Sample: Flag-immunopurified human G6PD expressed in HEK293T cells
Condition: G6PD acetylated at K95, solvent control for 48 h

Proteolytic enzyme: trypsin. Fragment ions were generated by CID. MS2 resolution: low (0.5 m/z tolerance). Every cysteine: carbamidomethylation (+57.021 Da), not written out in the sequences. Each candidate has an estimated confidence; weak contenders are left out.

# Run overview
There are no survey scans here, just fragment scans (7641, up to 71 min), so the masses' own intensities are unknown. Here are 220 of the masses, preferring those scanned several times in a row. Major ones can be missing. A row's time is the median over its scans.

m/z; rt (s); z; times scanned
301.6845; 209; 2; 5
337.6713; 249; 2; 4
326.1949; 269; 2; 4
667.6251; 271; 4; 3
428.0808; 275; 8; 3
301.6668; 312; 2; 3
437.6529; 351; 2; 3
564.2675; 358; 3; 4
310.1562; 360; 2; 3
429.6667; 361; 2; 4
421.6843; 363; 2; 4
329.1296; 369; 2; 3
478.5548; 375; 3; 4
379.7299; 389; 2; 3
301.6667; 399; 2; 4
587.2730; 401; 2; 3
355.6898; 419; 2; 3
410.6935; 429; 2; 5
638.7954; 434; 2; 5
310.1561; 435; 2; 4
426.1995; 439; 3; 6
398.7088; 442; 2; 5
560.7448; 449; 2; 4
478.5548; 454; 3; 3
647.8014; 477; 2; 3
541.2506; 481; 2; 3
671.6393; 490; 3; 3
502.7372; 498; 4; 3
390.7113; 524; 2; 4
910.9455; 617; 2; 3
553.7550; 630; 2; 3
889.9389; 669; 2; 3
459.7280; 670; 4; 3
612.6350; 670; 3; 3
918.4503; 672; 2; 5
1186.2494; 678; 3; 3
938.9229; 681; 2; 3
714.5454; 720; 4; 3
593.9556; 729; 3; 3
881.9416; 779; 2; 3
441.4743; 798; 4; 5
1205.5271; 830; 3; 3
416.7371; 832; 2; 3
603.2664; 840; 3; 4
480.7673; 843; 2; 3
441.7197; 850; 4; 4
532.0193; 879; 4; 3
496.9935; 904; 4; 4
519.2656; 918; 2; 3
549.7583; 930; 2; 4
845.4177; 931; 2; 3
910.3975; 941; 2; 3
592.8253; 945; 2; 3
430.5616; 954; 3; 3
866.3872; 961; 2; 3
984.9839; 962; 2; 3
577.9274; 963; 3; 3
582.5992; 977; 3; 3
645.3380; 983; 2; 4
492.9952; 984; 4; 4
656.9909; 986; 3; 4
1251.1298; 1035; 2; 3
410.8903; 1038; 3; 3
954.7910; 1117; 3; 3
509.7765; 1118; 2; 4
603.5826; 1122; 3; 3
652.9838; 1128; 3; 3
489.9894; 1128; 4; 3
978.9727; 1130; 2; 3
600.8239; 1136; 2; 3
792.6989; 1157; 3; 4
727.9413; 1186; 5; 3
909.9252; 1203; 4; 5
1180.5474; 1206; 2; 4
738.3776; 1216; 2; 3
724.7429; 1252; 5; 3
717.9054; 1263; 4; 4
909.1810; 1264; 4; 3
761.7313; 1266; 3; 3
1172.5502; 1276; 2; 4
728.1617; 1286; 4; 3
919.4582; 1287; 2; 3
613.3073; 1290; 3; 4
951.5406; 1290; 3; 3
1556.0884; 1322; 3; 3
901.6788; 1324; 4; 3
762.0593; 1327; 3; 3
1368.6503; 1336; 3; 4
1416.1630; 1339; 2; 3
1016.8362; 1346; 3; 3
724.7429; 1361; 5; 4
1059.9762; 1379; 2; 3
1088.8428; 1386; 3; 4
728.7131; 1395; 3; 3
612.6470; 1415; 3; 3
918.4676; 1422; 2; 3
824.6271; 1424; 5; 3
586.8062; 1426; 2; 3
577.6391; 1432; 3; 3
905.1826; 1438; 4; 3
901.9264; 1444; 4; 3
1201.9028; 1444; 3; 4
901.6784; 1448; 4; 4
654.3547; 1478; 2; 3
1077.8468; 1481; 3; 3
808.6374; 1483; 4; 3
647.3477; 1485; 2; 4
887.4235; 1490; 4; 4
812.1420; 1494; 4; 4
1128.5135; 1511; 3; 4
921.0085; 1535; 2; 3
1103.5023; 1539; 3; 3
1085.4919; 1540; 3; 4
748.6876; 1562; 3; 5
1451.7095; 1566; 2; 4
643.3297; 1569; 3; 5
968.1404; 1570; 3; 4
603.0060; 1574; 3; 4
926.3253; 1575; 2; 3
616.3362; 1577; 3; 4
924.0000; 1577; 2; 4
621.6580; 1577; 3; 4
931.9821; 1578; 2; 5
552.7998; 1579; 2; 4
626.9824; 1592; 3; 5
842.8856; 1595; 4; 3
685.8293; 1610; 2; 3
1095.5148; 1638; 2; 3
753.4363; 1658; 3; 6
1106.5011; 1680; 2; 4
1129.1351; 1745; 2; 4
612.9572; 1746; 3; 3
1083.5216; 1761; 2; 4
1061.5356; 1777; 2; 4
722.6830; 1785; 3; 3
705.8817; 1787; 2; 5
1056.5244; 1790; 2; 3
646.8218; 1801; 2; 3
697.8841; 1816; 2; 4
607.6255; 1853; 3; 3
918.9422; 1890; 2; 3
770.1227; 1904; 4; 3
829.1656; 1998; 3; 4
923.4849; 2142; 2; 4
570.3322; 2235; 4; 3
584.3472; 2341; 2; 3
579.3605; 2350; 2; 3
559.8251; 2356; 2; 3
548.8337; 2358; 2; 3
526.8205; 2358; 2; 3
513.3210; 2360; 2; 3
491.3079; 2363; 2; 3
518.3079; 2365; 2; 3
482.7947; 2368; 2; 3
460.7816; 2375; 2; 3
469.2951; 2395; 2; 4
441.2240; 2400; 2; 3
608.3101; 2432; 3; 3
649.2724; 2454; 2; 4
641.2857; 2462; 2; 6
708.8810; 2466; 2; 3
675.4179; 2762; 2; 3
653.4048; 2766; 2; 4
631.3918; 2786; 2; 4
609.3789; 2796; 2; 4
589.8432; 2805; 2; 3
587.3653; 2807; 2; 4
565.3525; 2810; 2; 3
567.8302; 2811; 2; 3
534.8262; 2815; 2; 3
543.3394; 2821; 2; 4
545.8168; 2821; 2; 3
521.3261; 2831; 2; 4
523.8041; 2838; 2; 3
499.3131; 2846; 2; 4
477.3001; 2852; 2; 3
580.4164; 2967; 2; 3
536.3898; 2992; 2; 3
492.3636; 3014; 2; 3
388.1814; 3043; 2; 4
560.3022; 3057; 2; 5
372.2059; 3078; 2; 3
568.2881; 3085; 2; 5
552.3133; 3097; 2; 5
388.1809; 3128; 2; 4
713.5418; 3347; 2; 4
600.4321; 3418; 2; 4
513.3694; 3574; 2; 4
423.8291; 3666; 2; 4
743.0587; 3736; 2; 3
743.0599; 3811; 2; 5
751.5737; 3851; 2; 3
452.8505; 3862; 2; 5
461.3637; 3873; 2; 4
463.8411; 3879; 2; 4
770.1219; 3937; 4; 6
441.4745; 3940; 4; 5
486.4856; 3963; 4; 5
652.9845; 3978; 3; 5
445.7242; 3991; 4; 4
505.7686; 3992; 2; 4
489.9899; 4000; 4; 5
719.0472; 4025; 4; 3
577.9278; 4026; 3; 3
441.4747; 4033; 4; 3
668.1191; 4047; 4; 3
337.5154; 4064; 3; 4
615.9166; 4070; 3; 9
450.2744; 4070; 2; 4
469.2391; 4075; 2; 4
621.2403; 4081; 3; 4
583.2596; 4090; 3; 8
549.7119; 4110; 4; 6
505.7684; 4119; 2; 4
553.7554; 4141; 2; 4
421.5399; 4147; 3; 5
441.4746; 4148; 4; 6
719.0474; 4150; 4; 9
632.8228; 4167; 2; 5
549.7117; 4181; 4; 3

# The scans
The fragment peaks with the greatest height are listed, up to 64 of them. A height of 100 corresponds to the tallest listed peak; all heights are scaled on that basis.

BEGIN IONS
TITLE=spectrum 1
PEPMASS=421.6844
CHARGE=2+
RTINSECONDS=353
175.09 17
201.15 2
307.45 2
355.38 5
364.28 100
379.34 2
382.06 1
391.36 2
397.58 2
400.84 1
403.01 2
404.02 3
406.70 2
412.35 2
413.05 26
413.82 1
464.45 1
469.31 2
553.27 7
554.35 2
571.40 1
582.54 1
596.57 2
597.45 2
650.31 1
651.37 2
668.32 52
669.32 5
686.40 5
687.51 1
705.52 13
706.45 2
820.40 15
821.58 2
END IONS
Match: SSDGSYAR
Estimated probability: 95%
Marked peaks: 553.27 is y5; 668.32 is y6 +D; 175.09 is b2 or y1; 554.35 is y5 isotope; 669.32 is y6 isotope

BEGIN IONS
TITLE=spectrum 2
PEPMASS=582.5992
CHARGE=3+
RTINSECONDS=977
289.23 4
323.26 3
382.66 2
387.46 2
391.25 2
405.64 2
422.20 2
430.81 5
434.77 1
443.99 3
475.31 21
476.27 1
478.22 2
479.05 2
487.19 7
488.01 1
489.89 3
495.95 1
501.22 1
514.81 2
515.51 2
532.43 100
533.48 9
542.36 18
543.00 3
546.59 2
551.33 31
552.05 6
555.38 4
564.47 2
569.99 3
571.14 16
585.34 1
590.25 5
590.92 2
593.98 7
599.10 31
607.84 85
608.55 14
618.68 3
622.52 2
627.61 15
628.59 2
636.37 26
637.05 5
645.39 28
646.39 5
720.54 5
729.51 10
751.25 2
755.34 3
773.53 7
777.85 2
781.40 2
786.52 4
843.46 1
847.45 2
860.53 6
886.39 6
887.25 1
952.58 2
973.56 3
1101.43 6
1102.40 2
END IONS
Match: SCPQWNSLSTCHIR
Estimated probability: 90%
Marked peaks: 443.99 is y7^2; 860.53 is b7; 430.81 is b7^2; 786.52 is b13^2

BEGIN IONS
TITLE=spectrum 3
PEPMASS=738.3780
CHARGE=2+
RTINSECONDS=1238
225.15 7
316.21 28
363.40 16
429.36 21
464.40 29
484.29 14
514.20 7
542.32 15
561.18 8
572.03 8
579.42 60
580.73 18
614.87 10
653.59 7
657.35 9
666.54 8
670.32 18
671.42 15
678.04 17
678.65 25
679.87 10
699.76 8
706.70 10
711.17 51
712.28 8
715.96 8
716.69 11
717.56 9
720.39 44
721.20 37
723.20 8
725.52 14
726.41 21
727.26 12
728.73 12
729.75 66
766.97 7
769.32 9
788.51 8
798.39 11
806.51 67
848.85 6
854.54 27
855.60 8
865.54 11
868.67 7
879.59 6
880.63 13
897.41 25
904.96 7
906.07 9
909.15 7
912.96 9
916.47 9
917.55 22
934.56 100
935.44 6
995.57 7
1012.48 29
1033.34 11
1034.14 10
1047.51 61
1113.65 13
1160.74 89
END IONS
Match: WELLQQVDTSTR
Estimated probability: 99%
Marked peaks: 363.40 is y3 +STR; 464.40 is y4 +T; 579.42 is y5 +D; 678.65 is y6 +V; 806.51 is y7 +Q; 934.56 is y8 +Q; 1047.51 is y9 +L; 1160.74 is y10 +L; 316.21 is b2 +WE; 429.36 is b3 +L; 542.32 is b4 +L; 670.32 is b5 +Q; 798.39 is b6 +Q; 897.41 is b7 +V; 1012.48 is b8 +D; 1113.65 is b9 +T; 788.51 is y7-H2O; 916.47 is y8-H2O; 917.55 is y8-NH3; 653.59 is b5-NH3; 879.59 is b7-H2O; 880.63 is b7-NH3; 995.57 is b8-NH3; 729.75 is parent-H2O^2; 935.44 is y8 isotope

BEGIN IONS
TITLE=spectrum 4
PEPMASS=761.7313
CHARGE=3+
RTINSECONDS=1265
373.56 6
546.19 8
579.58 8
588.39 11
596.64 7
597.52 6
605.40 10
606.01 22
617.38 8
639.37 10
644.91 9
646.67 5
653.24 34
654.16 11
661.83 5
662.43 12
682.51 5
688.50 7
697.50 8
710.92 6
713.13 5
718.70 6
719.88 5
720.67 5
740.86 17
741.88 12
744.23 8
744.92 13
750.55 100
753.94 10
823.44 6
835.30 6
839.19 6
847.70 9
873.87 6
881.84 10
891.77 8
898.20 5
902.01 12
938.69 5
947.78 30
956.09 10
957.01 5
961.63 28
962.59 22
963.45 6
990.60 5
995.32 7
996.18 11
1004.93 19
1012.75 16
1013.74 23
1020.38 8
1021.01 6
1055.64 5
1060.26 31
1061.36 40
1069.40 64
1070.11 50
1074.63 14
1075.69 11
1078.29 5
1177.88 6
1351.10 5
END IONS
Match: IITHPNFNGNTLDNDIMLIK
Estimated probability: 90%
Marked peaks: 617.38 is y5; 961.63 is y8 +DND; 1074.63 is y9 +L; 588.39 is y10^2 +T; 823.44 is b7; 605.40 is b11^2; 661.83 is b12^2 +L; 956.09 is b17^2; 1012.75 is b18^2 +L; 1069.40 is b19^2 +I; 1060.26 is b19-H2O^2; 1075.69 is y9 isotope

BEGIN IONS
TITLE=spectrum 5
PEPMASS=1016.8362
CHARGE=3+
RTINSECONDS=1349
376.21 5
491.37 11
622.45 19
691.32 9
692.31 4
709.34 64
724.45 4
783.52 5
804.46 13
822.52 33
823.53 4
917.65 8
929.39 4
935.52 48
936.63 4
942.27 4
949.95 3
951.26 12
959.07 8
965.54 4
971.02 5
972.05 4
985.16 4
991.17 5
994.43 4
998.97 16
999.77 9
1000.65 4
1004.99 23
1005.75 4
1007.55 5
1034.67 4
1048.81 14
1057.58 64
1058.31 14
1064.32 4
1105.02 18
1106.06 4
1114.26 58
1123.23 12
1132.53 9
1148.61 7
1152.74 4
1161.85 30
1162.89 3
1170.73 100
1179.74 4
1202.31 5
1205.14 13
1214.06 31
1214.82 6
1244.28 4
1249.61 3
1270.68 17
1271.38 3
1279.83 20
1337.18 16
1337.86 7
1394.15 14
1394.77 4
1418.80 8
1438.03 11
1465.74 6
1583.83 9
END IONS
Match: VLYDAEISQIHQSVTDTNVILSMDNSR
Estimated probability: 99%
Marked peaks: 622.45 is y5; 709.34 is y6 +S; 822.52 is y7 +L; 935.52 is y8 +I; 1034.67 is y9 +V; 1148.61 is y10 +N; 1249.61 is y11 +T; 1465.74 is y13 +TD; 959.07 is y17^2; 1123.23 is y20^2 +SQI; 1179.74 is y21^2 +I; 1244.28 is y22^2 +E; 1418.80 is y25^2 +YDA; 804.46 is b7; 1132.53 is b10 +SQI; 1583.83 is b14; 951.26 is b17^2 +TDT; 1057.58 is b19^2 +NV; 1114.26 is b20^2 +I; 1170.73 is b21^2 +L; 1214.06 is b22^2 +S; 1394.15 is b25^2 +MDN; 1438.03 is b26^2 +S; 724.45 is y13-H2O^2; 998.97 is b18-H2O^2; 1048.81 is b19-H2O^2; 1161.85 is b21-H2O^2; 1205.14 is b22-H2O^2; 491.37 is b4 or y4; 691.32 is b6 or y6-H2O; 1270.68 is b23-H2O^2 or y23-H2O^2; 1279.83 is y23^2 or b23^2; 1337.18 is y24^2 or b24^2; 823.53 is y7 isotope; 936.63 is y8 isotope

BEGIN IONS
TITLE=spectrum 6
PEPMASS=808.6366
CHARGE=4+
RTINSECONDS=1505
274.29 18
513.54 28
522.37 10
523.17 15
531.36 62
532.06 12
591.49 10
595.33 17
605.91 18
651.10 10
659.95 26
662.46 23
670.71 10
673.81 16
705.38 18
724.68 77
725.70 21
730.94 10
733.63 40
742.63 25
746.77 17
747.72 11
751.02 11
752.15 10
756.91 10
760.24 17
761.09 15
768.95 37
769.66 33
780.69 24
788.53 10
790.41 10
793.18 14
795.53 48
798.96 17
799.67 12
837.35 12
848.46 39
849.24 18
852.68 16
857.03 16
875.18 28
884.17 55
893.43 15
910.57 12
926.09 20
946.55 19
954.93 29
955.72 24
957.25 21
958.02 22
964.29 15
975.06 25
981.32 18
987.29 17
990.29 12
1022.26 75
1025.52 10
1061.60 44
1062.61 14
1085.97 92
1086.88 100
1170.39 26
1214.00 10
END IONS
Match: DVMQNHLLQMLCLVAM[Oxidation]EKPASTNSDDVR
Estimated probability: 99%
Marked peaks: 274.29 is y2 +VR; 705.38 is y6; 893.43 is y8 +ST; 964.29 is y9 +A; 1061.60 is y10 +P; 531.36 is y10^2; 595.33 is y11^2 +K; 659.95 is y12^2 +E; 768.95 is y14^2 +AM[Oxidation]; 954.93 is y17^2 +CLV; 605.91 is b10^2; 662.46 is b11^2 +L; 742.63 is b12^2 +C; 848.46 is b14^2 +LV; 884.17 is b15^2 +A; 1022.26 is b17^2 +M[Oxidation]E; 1085.97 is b18^2 +K; 724.68 is b18^3; 756.91 is b19^3 +P; 1170.39 is b20^2 +A; 1214.00 is b21^2 +S; 733.63 is y13^2 or b12-H2O^2; 798.96 is b13^2 or y21^3; 875.18 is y16^2 or b15-H2O^2; 1062.61 is y10 isotope

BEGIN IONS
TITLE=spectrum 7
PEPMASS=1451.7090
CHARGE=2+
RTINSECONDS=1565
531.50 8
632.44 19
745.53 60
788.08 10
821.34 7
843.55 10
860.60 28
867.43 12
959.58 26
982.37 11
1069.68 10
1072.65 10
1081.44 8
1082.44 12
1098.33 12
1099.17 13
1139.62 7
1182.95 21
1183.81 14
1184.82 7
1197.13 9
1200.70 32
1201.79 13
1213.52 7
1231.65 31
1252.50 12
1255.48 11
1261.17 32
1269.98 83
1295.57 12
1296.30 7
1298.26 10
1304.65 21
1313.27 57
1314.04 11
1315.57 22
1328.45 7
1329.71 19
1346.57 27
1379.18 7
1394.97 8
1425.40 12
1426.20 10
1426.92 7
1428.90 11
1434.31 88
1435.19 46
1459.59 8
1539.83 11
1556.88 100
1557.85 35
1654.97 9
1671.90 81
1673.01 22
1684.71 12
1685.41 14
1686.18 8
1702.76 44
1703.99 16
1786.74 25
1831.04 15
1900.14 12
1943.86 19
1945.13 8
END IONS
Match: NYSPYYNTIDDLKDQIVDLTVGNNK
Estimated probability: 99%
Marked peaks: 531.50 is y5; 632.44 is y6 +T; 745.53 is y7 +L; 860.60 is y8 +D; 959.58 is y9 +V; 1072.65 is y10 +I; 1200.70 is y11 +Q; 1315.57 is y12 +D; 1556.88 is y14 +LK; 1671.90 is y15 +D; 1786.74 is y16 +D; 1900.14 is y17 +I; 1139.62 is y20^2 +YNT; 1269.98 is y22^2 +PY; 1313.27 is y23^2 +S; 1394.97 is y24^2 +Y; 1231.65 is b10; 1346.57 is b11 +D; 1459.59 is b12 +L; 1702.76 is b14 +KD; 1831.04 is b15 +Q; 1943.86 is b16 +I; 1426.92 is y13-NH3; 1539.83 is y14-NH3; 1654.97 is y15-NH3; 1098.33 is b9-H2O; 1213.52 is b10-H2O; 1328.45 is b11-H2O; 1329.71 is b11-NH3; 1684.71 is b14-H2O; 1201.79 is y11 isotope; 1557.85 is y14 isotope; 1673.01 is y15 isotope

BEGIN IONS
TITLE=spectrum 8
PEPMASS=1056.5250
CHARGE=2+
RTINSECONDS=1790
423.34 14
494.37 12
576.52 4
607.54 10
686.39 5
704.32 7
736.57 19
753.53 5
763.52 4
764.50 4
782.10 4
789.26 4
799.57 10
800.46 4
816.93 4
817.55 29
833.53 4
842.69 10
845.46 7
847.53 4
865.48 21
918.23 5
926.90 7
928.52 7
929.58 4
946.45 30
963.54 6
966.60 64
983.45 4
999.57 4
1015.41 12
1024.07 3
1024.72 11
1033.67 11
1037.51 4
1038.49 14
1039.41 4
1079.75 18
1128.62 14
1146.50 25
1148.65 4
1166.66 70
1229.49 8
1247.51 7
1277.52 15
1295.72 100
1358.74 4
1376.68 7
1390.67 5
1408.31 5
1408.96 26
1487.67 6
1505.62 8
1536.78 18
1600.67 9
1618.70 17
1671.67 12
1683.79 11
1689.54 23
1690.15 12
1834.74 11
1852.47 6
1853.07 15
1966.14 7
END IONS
Match: ADLEM[Oxidation]QIESLTEELAYLK
Estimated probability: 99%
Marked peaks: 423.34 is y3 +YLK; 494.37 is y4 +A; 607.54 is y5 +L; 736.57 is y6 +E; 865.48 is y7 +E; 966.60 is y8 +T; 1079.75 is y9 +L; 1166.66 is y10 +S; 1295.72 is y11 +E; 1408.96 is y12 +I; 1536.78 is y13 +Q; 1683.79 is y14 +M[Oxidation]; 842.69 is y14^2; 963.54 is y16^2 +LE; 576.52 is b5; 704.32 is b6 +Q; 817.55 is b7 +I; 946.45 is b8 +E; 1033.67 is b9 +S; 1146.50 is b10 +L; 1247.51 is b11 +T; 1376.68 is b12 +E; 1505.62 is b13 +E; 1618.70 is b14 +L; 1853.07 is b16 +AY; 1966.14 is b17 +L; 847.53 is y7-H2O; 1148.65 is y10-H2O; 1390.67 is y12-H2O; 833.53 is y14-H2O^2; 686.39 is b6-H2O; 799.57 is b7-H2O; 928.52 is b8-H2O; 1015.41 is b9-H2O; 1128.62 is b10-H2O; 1229.49 is b11-H2O; 1358.74 is b12-H2O; 1487.67 is b13-H2O; 1600.67 is b14-H2O; 1671.67 is b15-H2O; 1834.74 is b16-H2O; 789.26 is a7

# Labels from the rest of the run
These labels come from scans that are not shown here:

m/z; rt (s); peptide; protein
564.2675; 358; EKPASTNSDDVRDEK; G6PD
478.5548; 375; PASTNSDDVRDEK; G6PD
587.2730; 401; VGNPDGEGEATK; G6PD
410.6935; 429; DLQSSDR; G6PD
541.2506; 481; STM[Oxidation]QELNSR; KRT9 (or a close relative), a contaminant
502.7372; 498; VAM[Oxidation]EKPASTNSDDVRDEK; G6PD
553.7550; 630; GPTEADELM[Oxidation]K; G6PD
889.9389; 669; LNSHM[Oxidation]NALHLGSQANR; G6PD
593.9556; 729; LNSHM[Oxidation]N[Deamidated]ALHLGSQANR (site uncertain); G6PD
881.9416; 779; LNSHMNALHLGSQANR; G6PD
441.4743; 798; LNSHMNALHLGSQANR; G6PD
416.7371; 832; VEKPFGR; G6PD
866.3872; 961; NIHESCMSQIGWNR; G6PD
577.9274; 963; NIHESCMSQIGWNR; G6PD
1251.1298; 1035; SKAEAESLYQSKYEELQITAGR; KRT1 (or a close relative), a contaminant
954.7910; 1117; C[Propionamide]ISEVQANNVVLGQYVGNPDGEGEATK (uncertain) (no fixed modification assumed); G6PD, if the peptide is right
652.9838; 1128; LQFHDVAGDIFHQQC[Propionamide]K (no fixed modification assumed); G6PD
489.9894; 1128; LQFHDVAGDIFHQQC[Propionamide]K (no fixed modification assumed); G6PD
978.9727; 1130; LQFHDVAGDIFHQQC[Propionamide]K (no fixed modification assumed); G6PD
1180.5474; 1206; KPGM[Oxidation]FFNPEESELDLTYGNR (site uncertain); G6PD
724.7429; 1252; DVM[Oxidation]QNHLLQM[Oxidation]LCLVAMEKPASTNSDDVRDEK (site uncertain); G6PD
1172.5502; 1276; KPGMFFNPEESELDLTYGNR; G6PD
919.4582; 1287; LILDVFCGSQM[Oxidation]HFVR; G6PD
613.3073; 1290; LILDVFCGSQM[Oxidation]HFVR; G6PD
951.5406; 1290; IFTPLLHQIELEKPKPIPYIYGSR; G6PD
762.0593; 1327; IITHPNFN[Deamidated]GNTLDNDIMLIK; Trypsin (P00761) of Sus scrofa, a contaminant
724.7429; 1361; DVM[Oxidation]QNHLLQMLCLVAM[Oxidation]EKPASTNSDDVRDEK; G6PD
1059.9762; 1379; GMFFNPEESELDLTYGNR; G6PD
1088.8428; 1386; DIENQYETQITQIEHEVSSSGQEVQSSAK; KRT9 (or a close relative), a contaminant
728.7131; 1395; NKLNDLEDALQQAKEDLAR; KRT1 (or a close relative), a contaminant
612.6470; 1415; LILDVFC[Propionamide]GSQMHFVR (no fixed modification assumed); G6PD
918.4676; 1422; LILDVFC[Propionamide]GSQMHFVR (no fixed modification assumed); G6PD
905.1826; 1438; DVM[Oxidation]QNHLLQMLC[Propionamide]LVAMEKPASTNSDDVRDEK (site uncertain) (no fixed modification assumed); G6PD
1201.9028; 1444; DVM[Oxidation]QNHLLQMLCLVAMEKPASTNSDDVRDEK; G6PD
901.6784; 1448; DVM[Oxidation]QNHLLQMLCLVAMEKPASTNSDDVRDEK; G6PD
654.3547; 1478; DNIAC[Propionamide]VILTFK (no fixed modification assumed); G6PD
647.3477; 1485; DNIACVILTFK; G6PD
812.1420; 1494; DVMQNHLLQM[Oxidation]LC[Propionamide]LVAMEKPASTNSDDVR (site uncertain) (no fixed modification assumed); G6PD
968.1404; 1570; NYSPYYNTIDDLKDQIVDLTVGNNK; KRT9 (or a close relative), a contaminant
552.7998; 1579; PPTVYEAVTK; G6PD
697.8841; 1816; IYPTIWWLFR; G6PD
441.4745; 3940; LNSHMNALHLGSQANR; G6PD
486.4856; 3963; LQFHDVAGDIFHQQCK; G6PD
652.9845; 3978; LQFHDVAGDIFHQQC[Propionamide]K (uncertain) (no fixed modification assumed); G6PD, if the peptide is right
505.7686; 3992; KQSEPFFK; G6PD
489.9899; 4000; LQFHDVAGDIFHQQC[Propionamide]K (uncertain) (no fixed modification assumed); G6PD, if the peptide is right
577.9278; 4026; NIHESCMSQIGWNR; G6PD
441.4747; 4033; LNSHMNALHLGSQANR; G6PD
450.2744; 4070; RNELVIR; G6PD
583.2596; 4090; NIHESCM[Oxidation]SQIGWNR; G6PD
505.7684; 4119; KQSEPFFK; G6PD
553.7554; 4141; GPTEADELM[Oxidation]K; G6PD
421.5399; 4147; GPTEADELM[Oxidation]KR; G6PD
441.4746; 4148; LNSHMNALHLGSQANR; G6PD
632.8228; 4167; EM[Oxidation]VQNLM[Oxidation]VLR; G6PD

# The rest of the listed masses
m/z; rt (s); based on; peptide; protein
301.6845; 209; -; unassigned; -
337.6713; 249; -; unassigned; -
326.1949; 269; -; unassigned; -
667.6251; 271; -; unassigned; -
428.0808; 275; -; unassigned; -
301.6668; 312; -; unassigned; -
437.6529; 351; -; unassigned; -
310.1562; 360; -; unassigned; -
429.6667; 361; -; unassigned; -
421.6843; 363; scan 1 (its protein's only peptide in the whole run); SSDGSYAR; ZNF12 (or a close relative) (rests on one peptide)
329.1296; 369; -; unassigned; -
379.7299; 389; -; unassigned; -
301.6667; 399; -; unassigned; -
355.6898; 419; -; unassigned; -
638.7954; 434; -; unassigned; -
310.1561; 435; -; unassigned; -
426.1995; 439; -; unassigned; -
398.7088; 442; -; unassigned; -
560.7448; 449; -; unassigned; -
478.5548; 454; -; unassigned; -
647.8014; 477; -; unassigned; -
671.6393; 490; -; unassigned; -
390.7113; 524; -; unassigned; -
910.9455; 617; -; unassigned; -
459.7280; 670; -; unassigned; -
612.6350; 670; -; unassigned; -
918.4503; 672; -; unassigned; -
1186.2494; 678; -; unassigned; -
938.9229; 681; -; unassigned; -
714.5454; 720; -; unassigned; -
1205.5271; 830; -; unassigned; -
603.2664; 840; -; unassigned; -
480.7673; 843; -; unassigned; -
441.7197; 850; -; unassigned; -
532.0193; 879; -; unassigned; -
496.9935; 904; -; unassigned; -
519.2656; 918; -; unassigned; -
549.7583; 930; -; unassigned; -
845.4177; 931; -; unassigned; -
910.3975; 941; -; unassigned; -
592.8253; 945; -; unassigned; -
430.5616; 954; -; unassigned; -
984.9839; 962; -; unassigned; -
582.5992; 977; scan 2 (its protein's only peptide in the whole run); SCPQWNSLSTCHIR; DRAM1 (rests on one peptide)
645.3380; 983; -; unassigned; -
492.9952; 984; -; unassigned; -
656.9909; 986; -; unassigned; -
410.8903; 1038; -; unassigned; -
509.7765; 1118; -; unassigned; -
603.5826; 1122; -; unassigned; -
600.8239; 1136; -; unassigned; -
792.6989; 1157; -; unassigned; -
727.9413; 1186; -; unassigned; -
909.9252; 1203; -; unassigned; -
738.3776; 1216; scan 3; WELLQQVDTSTR; KRT1 (or a close relative), a contaminant
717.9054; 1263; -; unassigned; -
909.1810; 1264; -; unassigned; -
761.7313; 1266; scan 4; IITHPNFNGNTLDNDIMLIK; Trypsin (P00761) of Sus scrofa, a contaminant
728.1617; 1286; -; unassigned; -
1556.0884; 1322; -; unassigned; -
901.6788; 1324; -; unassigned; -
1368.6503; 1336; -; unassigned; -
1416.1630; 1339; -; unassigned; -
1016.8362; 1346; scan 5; VLYDAEISQIHQSVTDTNVILSMDNSR; KRT2 (or a close relative), a contaminant
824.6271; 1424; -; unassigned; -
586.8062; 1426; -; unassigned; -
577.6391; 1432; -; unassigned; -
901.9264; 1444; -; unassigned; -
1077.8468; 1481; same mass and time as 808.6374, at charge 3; DVMQNHLLQMLCLVAM[Oxidation]EKPASTNSDDVR; G6PD
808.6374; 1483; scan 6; DVMQNHLLQMLCLVAM[Oxidation]EKPASTNSDDVR; G6PD
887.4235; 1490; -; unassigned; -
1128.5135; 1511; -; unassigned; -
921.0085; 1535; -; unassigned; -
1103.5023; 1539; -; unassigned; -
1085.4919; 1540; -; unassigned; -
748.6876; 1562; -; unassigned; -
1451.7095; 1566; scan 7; NYSPYYNTIDDLKDQIVDLTVGNNK; KRT9 (or a close relative), a contaminant
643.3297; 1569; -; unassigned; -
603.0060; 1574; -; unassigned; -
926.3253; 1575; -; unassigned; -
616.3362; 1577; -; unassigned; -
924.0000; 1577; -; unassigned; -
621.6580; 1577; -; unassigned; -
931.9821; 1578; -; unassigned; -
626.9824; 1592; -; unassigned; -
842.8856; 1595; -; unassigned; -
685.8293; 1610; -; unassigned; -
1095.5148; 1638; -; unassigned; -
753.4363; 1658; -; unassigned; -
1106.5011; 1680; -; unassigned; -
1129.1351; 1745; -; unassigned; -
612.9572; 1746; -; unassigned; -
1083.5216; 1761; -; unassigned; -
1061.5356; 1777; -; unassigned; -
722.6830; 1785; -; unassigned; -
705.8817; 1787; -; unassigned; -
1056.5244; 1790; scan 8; ADLEM[Oxidation]QIESLTEELAYLK; KRT10 (or a close relative), a contaminant
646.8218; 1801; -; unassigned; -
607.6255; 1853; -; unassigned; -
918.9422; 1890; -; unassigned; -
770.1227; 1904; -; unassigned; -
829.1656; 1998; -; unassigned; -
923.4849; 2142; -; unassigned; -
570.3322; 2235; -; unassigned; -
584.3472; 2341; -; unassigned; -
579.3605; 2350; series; probably an ethoxylated polymer, one of a series 44.026 Da apart in neutral mass; -
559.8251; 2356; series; probably an ethoxylated polymer, one of a series 44.026 Da apart in neutral mass; -
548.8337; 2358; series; probably an ethoxylated polymer, one of a series 44.026 Da apart in neutral mass; -
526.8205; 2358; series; probably an ethoxylated polymer, one of a series 44.026 Da apart in neutral mass; -
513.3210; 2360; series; probably an ethoxylated polymer, one of a series 44.026 Da apart in neutral mass; -
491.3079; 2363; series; probably an ethoxylated polymer, one of a series 44.026 Da apart in neutral mass; -
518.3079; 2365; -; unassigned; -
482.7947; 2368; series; probably an ethoxylated polymer, one of a series 44.026 Da apart in neutral mass; -
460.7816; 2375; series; probably an ethoxylated polymer, one of a series 44.026 Da apart in neutral mass; -
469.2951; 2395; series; probably an ethoxylated polymer, one of a series 44.026 Da apart in neutral mass; -
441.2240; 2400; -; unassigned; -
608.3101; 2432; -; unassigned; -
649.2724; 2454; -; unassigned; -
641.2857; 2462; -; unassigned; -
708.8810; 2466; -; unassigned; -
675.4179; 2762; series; probably an ethoxylated polymer, one of a series 44.026 Da apart in neutral mass; -
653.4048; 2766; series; probably an ethoxylated polymer, one of a series 44.026 Da apart in neutral mass; -
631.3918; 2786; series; probably an ethoxylated polymer, one of a series 44.026 Da apart in neutral mass; -
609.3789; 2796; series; probably an ethoxylated polymer, one of a series 44.026 Da apart in neutral mass; -
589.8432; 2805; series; probably an ethoxylated polymer, one of a series 44.026 Da apart in neutral mass; -
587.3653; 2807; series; probably an ethoxylated polymer, one of a series 44.026 Da apart in neutral mass; -
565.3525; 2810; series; probably an ethoxylated polymer, one of a series 44.026 Da apart in neutral mass; -
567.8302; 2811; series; probably an ethoxylated polymer, one of a series 44.026 Da apart in neutral mass; -
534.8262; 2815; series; probably an ethoxylated polymer, one of a series 44.026 Da apart in neutral mass; -
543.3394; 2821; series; probably an ethoxylated polymer, one of a series 44.026 Da apart in neutral mass; -
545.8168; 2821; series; probably an ethoxylated polymer, one of a series 44.026 Da apart in neutral mass; -
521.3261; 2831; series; probably an ethoxylated polymer, one of a series 44.026 Da apart in neutral mass; -
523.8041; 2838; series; probably an ethoxylated polymer, one of a series 44.026 Da apart in neutral mass; -
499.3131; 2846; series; probably an ethoxylated polymer, one of a series 44.026 Da apart in neutral mass; -
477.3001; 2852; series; probably an ethoxylated polymer, one of a series 44.026 Da apart in neutral mass; -
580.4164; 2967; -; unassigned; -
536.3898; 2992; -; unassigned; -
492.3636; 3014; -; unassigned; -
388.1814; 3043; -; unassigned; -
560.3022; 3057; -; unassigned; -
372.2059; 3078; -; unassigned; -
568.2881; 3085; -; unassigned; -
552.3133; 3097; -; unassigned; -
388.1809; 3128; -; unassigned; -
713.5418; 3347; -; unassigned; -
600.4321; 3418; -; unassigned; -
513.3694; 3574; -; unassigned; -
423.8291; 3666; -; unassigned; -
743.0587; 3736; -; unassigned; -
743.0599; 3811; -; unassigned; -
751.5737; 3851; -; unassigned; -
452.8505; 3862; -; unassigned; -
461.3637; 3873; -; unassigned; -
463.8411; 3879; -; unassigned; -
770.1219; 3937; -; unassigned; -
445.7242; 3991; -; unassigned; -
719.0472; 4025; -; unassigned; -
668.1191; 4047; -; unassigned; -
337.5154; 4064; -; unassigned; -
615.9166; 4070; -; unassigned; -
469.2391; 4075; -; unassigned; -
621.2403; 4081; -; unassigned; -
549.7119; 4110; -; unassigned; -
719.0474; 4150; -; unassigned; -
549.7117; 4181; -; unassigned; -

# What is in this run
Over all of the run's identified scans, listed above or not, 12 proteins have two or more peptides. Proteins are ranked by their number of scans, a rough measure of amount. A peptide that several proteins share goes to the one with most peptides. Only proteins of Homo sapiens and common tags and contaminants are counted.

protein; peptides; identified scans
Glucose-6-phosphate 1-dehydrogenase (G6PD, P11413); 108; 1890
Keratin, type II cytoskeletal 1 (KRT1, P04264), a common contaminant; 35; 68
Keratin, type I cytoskeletal 9 (KRT9, P35527), a common contaminant; 32; 65
Keratin, type I cytoskeletal 10 (KRT10, P13645), a common contaminant; 24; 49
Keratin, type II cytoskeletal 2 epidermal (KRT2, P35908), a common contaminant; 15; 20
Keratin, type I cytoskeletal 16 (KRT16, P08779), a common contaminant; 11; 18
Trypsin (P00761, Sus scrofa), a common contaminant; 5; 17
Keratin, type II cytoskeletal 6B (KRT6B, P04259), a common contaminant; 7; 8
60 kDa heat shock protein, mitochondrial (HSPD1, P10809); 4; 6
Keratin, type I cytoskeletal 14 (KRT14, P02533), a common contaminant; 4; 5
Keratin, type II cytoskeletal 5 (KRT5, P13647), a common contaminant; 4; 4
Dermcidin (DCD, P81605), a common contaminant; 3; 4